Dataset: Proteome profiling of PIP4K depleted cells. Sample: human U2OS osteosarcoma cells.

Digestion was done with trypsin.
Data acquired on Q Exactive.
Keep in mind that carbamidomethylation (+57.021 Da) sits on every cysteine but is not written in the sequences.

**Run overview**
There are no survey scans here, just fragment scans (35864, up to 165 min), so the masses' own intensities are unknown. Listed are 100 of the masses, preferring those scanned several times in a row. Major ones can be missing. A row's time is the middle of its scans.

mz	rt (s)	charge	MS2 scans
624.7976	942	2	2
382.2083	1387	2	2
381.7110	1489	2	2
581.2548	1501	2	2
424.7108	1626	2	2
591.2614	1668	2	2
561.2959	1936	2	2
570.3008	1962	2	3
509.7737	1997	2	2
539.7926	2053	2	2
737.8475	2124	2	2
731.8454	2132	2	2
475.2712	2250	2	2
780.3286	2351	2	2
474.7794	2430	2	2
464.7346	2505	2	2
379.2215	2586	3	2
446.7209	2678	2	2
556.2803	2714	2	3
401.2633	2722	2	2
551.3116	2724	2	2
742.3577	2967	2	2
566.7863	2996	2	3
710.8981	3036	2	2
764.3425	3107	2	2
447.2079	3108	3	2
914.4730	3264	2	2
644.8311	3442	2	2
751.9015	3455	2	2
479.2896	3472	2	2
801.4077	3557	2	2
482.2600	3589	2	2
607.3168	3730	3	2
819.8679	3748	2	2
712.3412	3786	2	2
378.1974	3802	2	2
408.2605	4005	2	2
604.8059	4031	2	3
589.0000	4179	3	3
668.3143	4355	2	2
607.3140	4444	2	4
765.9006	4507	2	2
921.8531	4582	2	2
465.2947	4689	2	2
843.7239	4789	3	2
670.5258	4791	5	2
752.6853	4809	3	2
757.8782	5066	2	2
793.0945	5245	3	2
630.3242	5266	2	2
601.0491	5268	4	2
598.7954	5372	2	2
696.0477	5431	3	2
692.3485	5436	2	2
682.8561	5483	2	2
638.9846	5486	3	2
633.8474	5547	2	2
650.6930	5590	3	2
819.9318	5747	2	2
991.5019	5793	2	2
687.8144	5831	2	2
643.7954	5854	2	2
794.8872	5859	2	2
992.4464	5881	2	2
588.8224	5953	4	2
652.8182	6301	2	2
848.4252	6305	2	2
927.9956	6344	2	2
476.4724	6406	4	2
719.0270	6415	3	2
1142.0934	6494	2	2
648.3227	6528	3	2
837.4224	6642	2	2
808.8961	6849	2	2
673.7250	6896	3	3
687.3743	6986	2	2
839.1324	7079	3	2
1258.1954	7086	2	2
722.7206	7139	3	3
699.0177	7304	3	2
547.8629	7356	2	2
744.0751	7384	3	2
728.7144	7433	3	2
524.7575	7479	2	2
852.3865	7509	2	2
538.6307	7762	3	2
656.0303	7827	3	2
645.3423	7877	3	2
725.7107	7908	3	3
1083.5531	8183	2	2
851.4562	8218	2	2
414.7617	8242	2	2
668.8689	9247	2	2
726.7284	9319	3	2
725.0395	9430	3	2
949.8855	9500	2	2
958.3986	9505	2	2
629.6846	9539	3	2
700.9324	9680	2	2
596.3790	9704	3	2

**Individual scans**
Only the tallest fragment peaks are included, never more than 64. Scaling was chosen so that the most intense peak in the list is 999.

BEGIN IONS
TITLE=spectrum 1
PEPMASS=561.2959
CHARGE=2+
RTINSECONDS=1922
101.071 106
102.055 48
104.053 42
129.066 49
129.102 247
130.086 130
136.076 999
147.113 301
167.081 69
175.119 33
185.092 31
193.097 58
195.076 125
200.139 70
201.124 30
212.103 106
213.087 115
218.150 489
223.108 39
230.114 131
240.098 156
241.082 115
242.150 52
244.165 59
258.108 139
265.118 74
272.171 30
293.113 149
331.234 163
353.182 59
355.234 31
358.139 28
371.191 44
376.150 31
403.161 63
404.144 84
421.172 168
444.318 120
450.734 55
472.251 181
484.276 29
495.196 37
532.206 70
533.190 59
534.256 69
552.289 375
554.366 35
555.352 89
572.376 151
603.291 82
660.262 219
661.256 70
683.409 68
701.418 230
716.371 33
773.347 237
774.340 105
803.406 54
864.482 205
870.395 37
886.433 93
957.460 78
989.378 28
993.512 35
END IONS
Possible identities:
1) QEYEQLIAK (99%)
Peak labels:
  147.113 y1
  218.150 y2
  331.234 y3
  444.318 y4
  572.376 y5
  701.418 y6
  864.482 y7
  258.108 b2
  421.172 b3
  129.102 y1-18
  130.086 y1-17
  200.139 y2-18
  201.124 y2-17
  555.352 y5-17
  683.409 y6-18
  240.098 b2-18
  241.082 b2-17
  403.161 b3-18
  404.144 b3-17
  532.206 b4-18
  533.190 b4-17
  660.262 b5-18
  773.347 b6-18
  886.433 b7-18
  957.460 b8-18
  101.071 a1
  230.114 a2
  552.289 precursor-18(2+)
  242.150 int QL
  265.118 int EY-28
  293.113 int EY
  353.182 int EQL-18
  355.234 int QLI
  371.191 int EQL
  484.276 int EQLI
  534.256 int YEQL
  102.055 imm E
  136.076 imm Y

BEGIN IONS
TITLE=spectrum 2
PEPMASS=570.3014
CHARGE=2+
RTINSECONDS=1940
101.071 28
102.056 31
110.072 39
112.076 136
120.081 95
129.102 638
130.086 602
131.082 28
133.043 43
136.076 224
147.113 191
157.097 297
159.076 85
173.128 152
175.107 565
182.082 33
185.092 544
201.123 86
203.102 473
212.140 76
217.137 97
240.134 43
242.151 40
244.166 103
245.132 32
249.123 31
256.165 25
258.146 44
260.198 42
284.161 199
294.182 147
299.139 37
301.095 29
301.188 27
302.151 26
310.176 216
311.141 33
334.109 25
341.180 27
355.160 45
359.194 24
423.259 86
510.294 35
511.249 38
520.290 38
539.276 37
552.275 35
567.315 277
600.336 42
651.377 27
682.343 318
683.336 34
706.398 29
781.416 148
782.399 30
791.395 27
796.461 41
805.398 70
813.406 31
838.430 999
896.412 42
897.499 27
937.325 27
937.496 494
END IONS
Possible identities:
1) TTVGVDGSLYK (99%)
Peak labels:
  147.113 y1
  310.176 y2
  423.259 y3
  510.294 y4
  567.315 y5
  284.161 y5(2+)
  682.343 y6
  781.416 y7
  838.430 y8
  937.496 y9
  203.102 b2
  359.194 b4
  129.102 y1-18
  130.086 y1-17
  185.092 b2-18
  341.180 b4-18
  175.107 a2
  157.097 int VG
  173.128 int TV-28
  201.123 int TV
  240.134 int TVG-18
  256.165 int VGV
  258.146 int TVG
  136.076 imm Y

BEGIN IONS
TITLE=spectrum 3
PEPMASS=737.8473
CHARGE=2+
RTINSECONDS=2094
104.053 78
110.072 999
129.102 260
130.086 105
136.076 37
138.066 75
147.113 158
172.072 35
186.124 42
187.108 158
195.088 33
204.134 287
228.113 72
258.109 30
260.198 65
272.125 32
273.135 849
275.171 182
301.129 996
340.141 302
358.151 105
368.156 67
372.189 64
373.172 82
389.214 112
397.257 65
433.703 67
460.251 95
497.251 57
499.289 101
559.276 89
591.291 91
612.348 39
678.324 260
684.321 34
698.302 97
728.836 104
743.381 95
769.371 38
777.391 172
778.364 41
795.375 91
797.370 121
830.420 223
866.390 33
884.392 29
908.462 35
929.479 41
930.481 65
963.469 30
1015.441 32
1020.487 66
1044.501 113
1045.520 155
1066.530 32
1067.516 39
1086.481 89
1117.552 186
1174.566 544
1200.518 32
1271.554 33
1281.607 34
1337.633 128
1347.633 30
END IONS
Possible identities:
1) HYGPGWVSMANAGK (99%)
Peak labels:
  147.113 y1
  204.134 y2
  275.171 y3
  389.214 y4
  460.251 y5
  591.291 y6
  678.324 y7
  777.391 y8
  963.469 y9
  1020.487 y10
  1117.552 y11
  559.276 y11(2+)
  1174.566 y12
  1337.633 y13
  301.129 b2
  358.151 b3
  698.302 b6
  797.370 b7
  1015.441 b9
  1086.481 b10
  1200.518 b11
  1271.554 b12
  129.102 y1-18
  130.086 y1-17
  186.124 y2-18
  187.108 y2-17
  372.189 y4-17
  340.141 b3-18
  866.390 b8-18
  433.703 b8-18(2+)
  273.135 a2
  728.836 precursor-18(2+)
  104.053 imm M
  110.072 imm H
  136.076 imm Y

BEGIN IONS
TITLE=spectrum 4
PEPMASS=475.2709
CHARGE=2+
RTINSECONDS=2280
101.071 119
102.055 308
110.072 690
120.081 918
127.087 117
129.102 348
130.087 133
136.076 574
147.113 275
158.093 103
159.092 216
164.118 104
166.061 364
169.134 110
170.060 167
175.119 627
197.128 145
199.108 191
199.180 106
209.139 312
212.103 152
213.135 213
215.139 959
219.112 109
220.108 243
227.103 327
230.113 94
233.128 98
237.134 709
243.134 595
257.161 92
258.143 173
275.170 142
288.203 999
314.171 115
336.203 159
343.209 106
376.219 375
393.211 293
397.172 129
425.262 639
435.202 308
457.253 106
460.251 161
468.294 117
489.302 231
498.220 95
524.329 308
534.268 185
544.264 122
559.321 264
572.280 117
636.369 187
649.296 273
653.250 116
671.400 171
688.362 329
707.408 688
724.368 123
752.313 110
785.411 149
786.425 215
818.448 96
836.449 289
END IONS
Possible identities:
1) LEAFLTQK (99%)
Peak labels:
  147.113 y1
  275.170 y2
  376.219 y3
  489.302 y4
  636.369 y5
  707.408 y6
  836.449 y7
  243.134 b2
  314.171 b3
  129.102 y1-18
  130.087 y1-17
  257.161 y2-18
  258.143 y2-17
  785.411 b7-18
  215.139 a2
  101.071 imm Q
  102.055 imm E
  120.081 imm F

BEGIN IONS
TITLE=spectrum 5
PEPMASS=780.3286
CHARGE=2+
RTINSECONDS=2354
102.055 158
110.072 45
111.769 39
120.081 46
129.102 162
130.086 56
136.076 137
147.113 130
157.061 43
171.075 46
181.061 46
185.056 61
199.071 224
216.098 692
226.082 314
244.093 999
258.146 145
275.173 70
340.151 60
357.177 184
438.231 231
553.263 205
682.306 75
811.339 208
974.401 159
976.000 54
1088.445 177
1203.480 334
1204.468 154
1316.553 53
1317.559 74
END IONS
Possible identities:
1) NEIDNYEEDYQK (99%)
Peak labels:
  147.113 y1
  275.173 y2
  438.231 y3
  553.263 y4
  682.306 y5
  811.339 y6
  974.401 y7
  1088.445 y8
  1203.480 y9
  1316.553 y10
  244.093 b2
  357.177 b3
  129.102 y1-18
  130.086 y1-17
  258.146 y2-17
  226.082 b2-18
  340.151 b3-17
  216.098 a2
  102.055 imm E
  136.076 imm Y
  1317.559 y10+i

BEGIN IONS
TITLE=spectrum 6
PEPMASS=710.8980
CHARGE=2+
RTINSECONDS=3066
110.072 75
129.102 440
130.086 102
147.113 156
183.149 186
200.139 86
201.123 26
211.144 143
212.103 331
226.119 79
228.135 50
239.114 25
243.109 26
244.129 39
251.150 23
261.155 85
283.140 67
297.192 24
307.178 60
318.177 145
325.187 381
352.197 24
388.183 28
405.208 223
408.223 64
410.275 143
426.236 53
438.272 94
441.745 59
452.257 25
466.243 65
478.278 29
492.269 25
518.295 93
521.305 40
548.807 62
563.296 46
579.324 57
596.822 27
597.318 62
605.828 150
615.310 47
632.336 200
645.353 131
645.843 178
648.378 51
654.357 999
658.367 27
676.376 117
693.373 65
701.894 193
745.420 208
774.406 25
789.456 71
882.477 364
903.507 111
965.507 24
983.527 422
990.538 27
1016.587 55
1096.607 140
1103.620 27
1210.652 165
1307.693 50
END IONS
Possible identities:
1) LPNLTHLNLSGNK (99%)
Peak labels:
  147.113 y1
  261.155 y2
  318.177 y3
  405.208 y4
  518.295 y5
  632.336 y6
  745.420 y7
  882.477 y8
  441.745 y8(2+)
  983.527 y9
  492.269 y9(2+)
  1096.607 y10
  548.807 y10(2+)
  1210.652 y11
  605.828 y11(2+)
  654.357 y12(2+)
  211.144 b2
  325.187 b3
  438.272 b4
  676.376 b6
  789.456 b7
  903.507 b8
  452.257 b8(2+)
  1016.587 b9
  1103.620 b10
  129.102 y1-18
  130.086 y1-17
  244.129 y2-17
  388.183 y4-17
  615.310 y6-17
  965.507 y9-18
  596.822 y11-18(2+)
  597.318 y11-17(2+)
  645.353 y12-18(2+)
  645.843 y12-17(2+)
  307.178 b3-18
  521.305 b5-18
  658.367 b6-18
  183.149 a2
  297.192 a3
  410.275 a4
  648.378 a6
  701.894 precursor-18(2+)
  200.139 int NL-28
  201.123 int LS
  212.103 int PN
  228.135 int NL
  239.114 int TH
  251.150 int HL
  352.197 int LTH
  426.236 int PNLT
  466.243 int NLTH
  478.278 int HLNL
  563.296 int PNLTH
  110.072 imm H

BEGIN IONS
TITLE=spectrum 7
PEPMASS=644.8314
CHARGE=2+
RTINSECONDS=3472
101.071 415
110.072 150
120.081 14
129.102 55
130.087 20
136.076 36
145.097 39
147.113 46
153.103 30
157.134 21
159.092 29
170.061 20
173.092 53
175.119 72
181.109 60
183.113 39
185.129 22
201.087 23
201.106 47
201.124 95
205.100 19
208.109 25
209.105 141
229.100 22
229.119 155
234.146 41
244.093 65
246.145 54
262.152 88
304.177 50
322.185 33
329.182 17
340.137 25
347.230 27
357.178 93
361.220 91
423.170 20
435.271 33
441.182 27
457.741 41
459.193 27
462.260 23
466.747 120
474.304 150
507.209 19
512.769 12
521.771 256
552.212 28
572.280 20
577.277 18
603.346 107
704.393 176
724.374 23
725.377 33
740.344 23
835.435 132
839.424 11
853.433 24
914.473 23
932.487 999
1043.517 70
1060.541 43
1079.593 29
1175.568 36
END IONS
Possible identities:
1) LDQPMTEIVSR (99%)
Peak labels:
  175.119 y1
  262.152 y2
  361.220 y3
  474.304 y4
  603.346 y5
  704.393 y6
  835.435 y7
  932.487 y8
  466.747 y8(2+)
  1060.541 y9
  1175.568 y10
  229.119 b2
  357.178 b3
  914.473 y8-18
  457.741 y8-18(2+)
  1043.517 y9-17
  521.771 y9-18(2+)
  201.124 a2
  329.182 a3
  201.106 int PM-28
  229.100 int PM
  244.093 int DQ
  459.193 int PMTE
  101.071 imm Q

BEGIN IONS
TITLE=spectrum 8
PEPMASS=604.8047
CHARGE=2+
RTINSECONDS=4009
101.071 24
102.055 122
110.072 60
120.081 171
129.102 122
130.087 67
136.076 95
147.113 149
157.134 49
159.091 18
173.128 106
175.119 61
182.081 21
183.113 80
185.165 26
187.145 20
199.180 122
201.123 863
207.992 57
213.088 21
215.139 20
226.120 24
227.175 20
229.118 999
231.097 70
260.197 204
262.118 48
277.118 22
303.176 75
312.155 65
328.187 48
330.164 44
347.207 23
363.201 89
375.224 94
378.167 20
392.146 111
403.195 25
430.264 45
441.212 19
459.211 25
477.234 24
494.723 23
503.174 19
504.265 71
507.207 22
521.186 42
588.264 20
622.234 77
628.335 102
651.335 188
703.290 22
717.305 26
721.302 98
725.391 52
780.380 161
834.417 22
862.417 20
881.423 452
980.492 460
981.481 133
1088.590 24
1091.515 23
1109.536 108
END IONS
Possible identities:
1) VEVTEFEDIK (99%)
Peak labels:
  147.113 y1
  260.197 y2
  375.224 y3
  504.265 y4
  651.335 y5
  780.380 y6
  881.423 y7
  441.212 y7(2+)
  980.492 y8
  1109.536 y9
  229.118 b2
  328.187 b3
  129.102 y1-18
  130.087 y1-17
  201.123 a2
  213.088 int TE-18
  231.097 int TE
  277.118 int EF
  312.155 int EVT-18
  330.164 int EVT
  378.167 int TEF
  392.146 int FED
  459.211 int EVTE
  477.234 int VTEF
  507.207 int TEFE
  521.186 int EFED
  102.055 imm E
  120.081 imm F

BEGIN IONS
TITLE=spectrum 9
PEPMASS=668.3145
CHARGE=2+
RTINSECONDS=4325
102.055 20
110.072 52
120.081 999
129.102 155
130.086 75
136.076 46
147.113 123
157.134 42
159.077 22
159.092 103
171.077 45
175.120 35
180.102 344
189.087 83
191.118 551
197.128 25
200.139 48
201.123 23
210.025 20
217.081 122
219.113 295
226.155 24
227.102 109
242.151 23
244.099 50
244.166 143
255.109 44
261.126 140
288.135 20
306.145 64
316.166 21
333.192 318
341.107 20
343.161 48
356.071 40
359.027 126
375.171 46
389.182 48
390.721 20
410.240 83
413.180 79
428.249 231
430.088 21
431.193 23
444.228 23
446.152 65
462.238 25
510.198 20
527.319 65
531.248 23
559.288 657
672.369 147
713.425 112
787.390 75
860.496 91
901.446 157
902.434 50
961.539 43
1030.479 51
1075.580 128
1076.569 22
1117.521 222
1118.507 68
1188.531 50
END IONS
Possible identities:
1) FASENDLPEWK (99%)
Peak labels:
  147.113 y1
  333.192 y2
  462.238 y3
  559.288 y4
  672.369 y5
  787.390 y6
  901.446 y7
  1030.479 y8
  1117.521 y9
  1188.531 y10
  219.113 b2
  306.145 b3
  129.102 y1-18
  130.086 y1-17
  316.166 y2-17
  444.228 y3-18
  288.135 b3-18
  191.118 a2
  159.077 int AS
  189.087 int SE-28
  217.081 int SE
  227.102 int PE
  343.161 int NDL
  413.180 int PEW
  446.152 int SEND
  102.055 imm E
  120.081 imm F
  159.092 imm W

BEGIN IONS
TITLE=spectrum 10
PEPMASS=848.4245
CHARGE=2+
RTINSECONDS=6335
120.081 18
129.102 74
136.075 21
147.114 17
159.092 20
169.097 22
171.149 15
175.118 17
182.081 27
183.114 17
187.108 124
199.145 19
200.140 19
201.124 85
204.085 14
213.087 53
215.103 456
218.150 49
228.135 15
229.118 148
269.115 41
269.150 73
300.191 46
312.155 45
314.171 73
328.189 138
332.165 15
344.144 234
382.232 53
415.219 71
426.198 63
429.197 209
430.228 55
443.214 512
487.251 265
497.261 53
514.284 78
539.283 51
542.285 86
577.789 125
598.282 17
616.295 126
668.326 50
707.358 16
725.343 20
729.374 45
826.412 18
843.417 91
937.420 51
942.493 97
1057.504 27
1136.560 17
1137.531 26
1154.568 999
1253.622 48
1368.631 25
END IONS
Possible identities:
1) VDIDVPDVNIEGPDAK (85%)
2) VDVDIPDVNIEGPDAK (10%)
More than one peptide fits the precursor and some of the fragments.
Peak labels, assuming the first:
  147.114 y1
  218.150 y2
  430.228 y4
  487.251 y5
  616.295 y6
  729.374 y7
  843.417 y8
  942.493 y9
  1057.504 y10
  1154.568 y11
  577.789 y11(2+)
  1253.622 y12
  215.103 b2
  328.189 b3
  443.214 b4
  542.285 b5
  129.102 y1-18
  200.140 y2-18
  201.124 y2-17
  598.282 y6-18
  1136.560 y11-18
  1137.531 y11-17
  187.108 a2
  300.191 a3
  415.219 a4
  514.284 a5
  213.087 int PD
  228.135 int NI
  229.118 int DI
  312.155 int DVP
  344.144 int DID
  426.198 int PDVN
  539.283 int PDVNI
  668.326 int PDVNIE

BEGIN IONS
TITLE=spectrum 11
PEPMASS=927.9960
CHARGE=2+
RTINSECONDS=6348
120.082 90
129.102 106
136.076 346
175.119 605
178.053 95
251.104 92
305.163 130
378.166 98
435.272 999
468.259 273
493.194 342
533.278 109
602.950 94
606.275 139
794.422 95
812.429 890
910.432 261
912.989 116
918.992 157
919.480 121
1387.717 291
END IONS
Possible identities:
1) (pyro)-QISRPSAAGINLMIGSTR (60%)
Peak labels:
  175.119 y1
  1387.717 y14
  468.259 b4
  794.422 b8
  918.992 precursor-18(2+)
  919.480 precursor-17(2+)

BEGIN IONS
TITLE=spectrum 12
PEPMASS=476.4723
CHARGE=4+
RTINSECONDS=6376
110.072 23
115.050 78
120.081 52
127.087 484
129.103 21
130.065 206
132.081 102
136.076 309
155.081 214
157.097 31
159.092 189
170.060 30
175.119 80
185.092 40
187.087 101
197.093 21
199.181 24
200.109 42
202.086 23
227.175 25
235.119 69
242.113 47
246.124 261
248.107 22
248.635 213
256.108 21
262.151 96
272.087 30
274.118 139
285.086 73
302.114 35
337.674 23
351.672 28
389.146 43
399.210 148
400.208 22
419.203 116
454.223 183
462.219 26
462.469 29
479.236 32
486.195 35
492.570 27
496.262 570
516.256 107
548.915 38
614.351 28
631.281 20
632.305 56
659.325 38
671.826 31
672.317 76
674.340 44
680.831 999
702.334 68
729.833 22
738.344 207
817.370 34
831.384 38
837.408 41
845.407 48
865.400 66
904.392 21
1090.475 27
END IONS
Possible identities:
1) GPSWDPFRDWYPHSR (99%)
Peak labels:
  175.119 y1
  262.151 y2
  399.210 y3
  200.109 y3(2+)
  496.262 y4
  248.635 y4(2+)
  659.325 y5
  845.407 y6
  632.305 y9(2+)
  680.831 y10(2+)
  454.223 y10(3+)
  738.344 y11(2+)
  492.570 y11(3+)
  831.384 y12(2+)
  462.219 y14(4+)
  155.081 b2
  242.113 b3
  479.236 y4-17
  671.826 y10-18(2+)
  672.317 y10-17(2+)
  729.833 y11-17(2+)
  127.087 a2
  157.097 int PS-28
  185.092 int PS
  235.119 int PH
  246.124 int SW-28
  256.108 int SW-18
  274.118 int SW
  302.114 int WD
  389.146 int SWD
  419.203 int FRD
  486.195 int PSWD
  516.256 int DPFR
  702.334 int PFRDW
  865.400 int PFRDWY
  110.072 imm H
  120.081 imm F
  136.076 imm Y
  159.092 imm W
  462.469 y14(4+)+i

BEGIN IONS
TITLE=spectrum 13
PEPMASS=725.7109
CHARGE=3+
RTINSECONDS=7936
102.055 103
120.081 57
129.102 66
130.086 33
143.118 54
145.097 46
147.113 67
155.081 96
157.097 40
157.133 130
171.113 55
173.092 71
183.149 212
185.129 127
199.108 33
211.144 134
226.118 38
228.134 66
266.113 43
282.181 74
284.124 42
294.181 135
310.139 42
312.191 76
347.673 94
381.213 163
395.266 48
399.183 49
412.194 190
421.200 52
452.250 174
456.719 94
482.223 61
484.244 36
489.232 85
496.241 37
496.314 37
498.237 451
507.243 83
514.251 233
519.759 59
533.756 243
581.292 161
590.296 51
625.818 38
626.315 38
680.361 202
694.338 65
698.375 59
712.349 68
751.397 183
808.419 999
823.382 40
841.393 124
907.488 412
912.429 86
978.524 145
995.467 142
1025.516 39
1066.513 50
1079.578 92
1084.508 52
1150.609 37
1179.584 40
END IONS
Possible identities:
1) LAPITSDPTEATAVGAVEASFK (99%)
Peak labels:
  147.113 y1
  294.181 y2
  381.213 y3
  452.250 y4
  581.292 y5
  680.361 y6
  751.397 y7
  808.419 y8
  907.488 y9
  978.524 y10
  1079.578 y11
  1150.609 y12
  185.129 b2
  282.181 b3
  395.266 b4
  496.314 b5
  698.375 b7
  1025.516 b10
  129.102 y1-18
  130.086 y1-17
  1179.584 b12-18
  157.133 a2
  143.118 int AV-28
  145.097 int AT-28
  155.081 int AT-18
  157.097 int VG
  171.113 int AV
  173.092 int AT
  183.149 int PI-28
  199.108 int PT
  211.144 int PI
  228.134 int AVG
  312.191 int PIT
  514.251 int PITSD
  102.055 imm E
  120.081 imm F

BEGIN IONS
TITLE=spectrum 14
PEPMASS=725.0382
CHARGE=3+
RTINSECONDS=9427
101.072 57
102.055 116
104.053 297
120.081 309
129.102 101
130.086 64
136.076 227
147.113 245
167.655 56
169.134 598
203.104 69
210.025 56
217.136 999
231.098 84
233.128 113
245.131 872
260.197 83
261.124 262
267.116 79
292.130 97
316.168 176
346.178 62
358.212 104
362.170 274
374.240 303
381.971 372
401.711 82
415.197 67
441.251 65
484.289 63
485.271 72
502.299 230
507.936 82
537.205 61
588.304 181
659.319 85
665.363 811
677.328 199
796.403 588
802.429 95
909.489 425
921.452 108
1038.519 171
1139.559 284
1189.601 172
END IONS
Possible identities:
1) LMAPYTPFLTELMYQNLK (99%)
Peak labels:
  147.113 y1
  260.197 y2
  374.240 y3
  502.299 y4
  665.363 y5
  796.403 y6
  909.489 y7
  1038.519 y8
  1139.559 y9
  245.131 b2
  316.168 b3
  677.328 b6
  921.452 b8
  129.102 y1-18
  130.086 y1-17
  484.289 y4-18
  485.271 y4-17
  659.319 b6-18
  217.136 a2
  203.104 int TE-28
  231.098 int TE
  233.128 int PY-28
  261.124 int PY
  292.130 int YQ
  346.178 int TPF
  358.212 int PFL
  362.170 int PYT
  588.304 int PFLTE
  101.072 imm Q
  102.055 imm E
  104.053 imm M
  120.081 imm F
  136.076 imm Y

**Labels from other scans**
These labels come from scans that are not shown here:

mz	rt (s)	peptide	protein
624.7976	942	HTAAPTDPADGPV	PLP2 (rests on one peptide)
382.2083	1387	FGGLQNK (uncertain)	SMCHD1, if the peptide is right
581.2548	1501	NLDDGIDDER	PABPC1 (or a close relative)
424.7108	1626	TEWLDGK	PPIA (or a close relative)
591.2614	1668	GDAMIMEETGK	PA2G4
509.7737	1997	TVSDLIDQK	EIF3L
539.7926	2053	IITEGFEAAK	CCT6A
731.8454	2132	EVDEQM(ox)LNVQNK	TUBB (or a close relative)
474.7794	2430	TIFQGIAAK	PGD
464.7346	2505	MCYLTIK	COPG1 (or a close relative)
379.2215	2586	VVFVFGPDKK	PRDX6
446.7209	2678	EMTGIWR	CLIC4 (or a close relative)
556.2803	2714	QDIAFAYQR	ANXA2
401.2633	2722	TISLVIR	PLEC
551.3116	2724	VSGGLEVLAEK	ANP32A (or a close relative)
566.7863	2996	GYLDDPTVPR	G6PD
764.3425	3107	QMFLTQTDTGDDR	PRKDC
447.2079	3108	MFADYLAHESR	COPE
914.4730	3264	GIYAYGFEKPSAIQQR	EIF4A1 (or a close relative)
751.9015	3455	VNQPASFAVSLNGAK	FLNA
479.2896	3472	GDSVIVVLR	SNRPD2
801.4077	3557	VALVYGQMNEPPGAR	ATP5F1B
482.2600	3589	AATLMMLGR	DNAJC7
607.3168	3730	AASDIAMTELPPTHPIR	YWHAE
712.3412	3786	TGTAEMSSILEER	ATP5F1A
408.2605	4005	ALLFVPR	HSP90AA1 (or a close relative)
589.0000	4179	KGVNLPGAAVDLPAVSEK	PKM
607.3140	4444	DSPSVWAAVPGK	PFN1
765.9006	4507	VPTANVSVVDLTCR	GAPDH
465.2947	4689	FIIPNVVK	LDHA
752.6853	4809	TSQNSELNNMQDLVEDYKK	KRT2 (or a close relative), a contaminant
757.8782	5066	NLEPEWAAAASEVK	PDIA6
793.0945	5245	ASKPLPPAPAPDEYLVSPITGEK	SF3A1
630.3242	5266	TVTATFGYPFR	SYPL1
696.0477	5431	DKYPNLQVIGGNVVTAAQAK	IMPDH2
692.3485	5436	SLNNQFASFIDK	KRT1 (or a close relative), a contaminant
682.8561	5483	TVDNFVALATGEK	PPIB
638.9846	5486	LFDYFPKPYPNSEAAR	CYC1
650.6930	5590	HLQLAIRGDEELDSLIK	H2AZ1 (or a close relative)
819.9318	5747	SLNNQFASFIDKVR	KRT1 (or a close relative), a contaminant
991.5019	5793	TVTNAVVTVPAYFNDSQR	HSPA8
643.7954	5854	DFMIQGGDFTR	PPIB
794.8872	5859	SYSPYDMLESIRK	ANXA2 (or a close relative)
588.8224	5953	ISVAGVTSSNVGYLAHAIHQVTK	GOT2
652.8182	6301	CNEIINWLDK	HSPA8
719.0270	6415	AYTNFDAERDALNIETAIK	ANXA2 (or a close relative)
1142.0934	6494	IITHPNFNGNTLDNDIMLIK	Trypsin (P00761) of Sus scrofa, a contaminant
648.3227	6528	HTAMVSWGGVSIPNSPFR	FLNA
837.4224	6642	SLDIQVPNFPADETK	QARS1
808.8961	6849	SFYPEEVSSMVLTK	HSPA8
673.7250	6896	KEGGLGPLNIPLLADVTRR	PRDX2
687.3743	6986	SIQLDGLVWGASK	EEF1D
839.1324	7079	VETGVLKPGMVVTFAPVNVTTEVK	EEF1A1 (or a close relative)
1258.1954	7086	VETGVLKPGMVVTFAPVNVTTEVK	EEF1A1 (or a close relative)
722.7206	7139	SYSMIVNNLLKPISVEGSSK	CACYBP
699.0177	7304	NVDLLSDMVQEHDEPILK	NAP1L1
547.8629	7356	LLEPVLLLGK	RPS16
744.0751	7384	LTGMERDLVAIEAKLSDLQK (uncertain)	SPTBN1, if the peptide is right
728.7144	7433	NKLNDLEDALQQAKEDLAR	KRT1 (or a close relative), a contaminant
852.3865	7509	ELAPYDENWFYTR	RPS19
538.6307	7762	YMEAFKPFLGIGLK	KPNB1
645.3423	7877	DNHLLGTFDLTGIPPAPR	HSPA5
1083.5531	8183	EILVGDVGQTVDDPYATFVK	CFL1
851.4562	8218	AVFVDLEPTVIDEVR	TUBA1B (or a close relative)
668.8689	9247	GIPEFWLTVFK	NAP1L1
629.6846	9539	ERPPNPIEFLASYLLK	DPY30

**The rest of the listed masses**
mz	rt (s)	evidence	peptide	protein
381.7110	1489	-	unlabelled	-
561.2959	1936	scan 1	QEYEQLIAK	KRT9 (or a close relative), a contaminant
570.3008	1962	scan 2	TTVGVDGSLYK	HK1
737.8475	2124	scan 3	HYGPGWVSMANAGK	PPIB
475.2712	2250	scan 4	LEAFLTQK	MAP2K1 (or a close relative)
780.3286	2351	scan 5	NEIDNYEEDYQK	SPTBN1
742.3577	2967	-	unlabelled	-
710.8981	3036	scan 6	LPNLTHLNLSGNK	ANP32B
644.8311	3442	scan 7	LDQPMTEIVSR	UBA1
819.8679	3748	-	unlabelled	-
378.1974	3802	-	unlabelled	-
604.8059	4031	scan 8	VEVTEFEDIK	SET (or a close relative)
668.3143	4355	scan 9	FASENDLPEWK	RANBP1
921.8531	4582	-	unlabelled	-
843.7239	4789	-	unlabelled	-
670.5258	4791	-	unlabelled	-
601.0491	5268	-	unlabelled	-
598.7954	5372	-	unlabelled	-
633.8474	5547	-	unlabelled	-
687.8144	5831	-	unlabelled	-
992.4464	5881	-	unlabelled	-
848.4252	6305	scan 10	VDIDVPDVNIEGPDAK	AHNAK
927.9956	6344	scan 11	(pyro)-QISRPSAAGINLMIGSTR (uncertain)	DHX9, if the peptide is right
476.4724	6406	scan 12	GPSWDPFRDWYPHSR	HSPB1
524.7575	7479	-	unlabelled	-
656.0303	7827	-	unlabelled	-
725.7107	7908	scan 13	LAPITSDPTEATAVGAVEASFK	PKM
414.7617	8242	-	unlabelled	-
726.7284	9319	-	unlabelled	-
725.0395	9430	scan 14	LMAPYTPFLTELMYQNLK	IARS1
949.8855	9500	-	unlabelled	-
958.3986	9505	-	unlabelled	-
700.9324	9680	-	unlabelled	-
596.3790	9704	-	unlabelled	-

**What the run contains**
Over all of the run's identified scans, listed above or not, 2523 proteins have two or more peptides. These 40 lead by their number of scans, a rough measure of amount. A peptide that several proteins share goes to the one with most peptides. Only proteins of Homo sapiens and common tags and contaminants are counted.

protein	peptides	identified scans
Plectin (PLEC, Q15149)	231	315
Neuroblast differentiation-associated protein AHNAK (AHNAK, Q09666)	225	302
Actin, cytoplasmic 1 (ACTB, P60709)	49	262
Heat shock protein HSP 90-beta (HSP90AB1, P08238)	57	192
Myosin-9 (MYH9, P35579)	108	180
Filamin-A (FLNA, P21333)	108	174
Vimentin (VIM, P08670)	47	168
Tubulin beta chain (TUBB, P07437)	43	168
Glyceraldehyde-3-phosphate dehydrogenase (GAPDH, P04406)	32	151
Alpha-enolase (ENO1, P06733)	41	137
Tubulin alpha-1B chain (TUBA1B, P68363) (or a close relative)	34	134
Filamin-C (FLNC, Q14315)	94	133
Pyruvate kinase PKM (PKM, P14618)	46	133
Fatty acid synthase (FASN, P49327)	86	120
Heat shock cognate 71 kDa protein (HSPA8, P11142)	36	119
Elongation factor 1-alpha 1 (EEF1A1, P68104) (or a close relative)	31	119
Cytoplasmic dynein 1 heavy chain 1 (DYNC1H1, Q14204)	96	106
DNA-dependent protein kinase catalytic subunit (PRKDC, P78527)	94	106
Alpha-actinin-1 (ACTN1, P12814)	57	103
Annexin A2 (ANXA2, P07355)	40	103
Filamin-B (FLNB, O75369)	84	100
Spectrin beta chain, non-erythrocytic 1 (SPTBN1, Q01082)	78	100
Histone H4 (H4C1, P62805)	15	98
Spectrin alpha chain, non-erythrocytic 1 (SPTAN1, Q13813)	81	96
Clathrin heavy chain 1 (CLTC, Q00610)	69	92
Elongation factor 2 (EEF2, P13639)	51	86
Talin-1 (TLN1, Q9Y490)	69	85
Trypsin (P00761, Sus scrofa), a common contaminant	18	79
60 kDa heat shock protein, mitochondrial (HSPD1, P10809)	42	76
Transitional endoplasmic reticulum ATPase (VCP, P55072)	45	71
Ras GTPase-activating-like protein IQGAP1 (IQGAP1, P46940)	58	69
Keratin, type II cytoskeletal 1 (KRT1, P04264), a common contaminant	36	67
Leucine-rich PPR motif-containing protein, mitochondrial (LRPPRC, P42704)	54	66
Endoplasmic reticulum chaperone BiP (HSPA5, P11021)	29	63
Peptidyl-prolyl cis-trans isomerase A (PPIA, P62937)	15	62
Prelamin-A/C (LMNA, P02545)	44	61
Heterogeneous nuclear ribonucleoprotein K (HNRNPK, P61978)	27	59
Glucose-6-phosphate 1-dehydrogenase (G6PD, P11413)	35	58
Protein disulfide-isomerase (P4HB, P07237)	28	57
Endoplasmin (HSP90B1, P14625)	36	56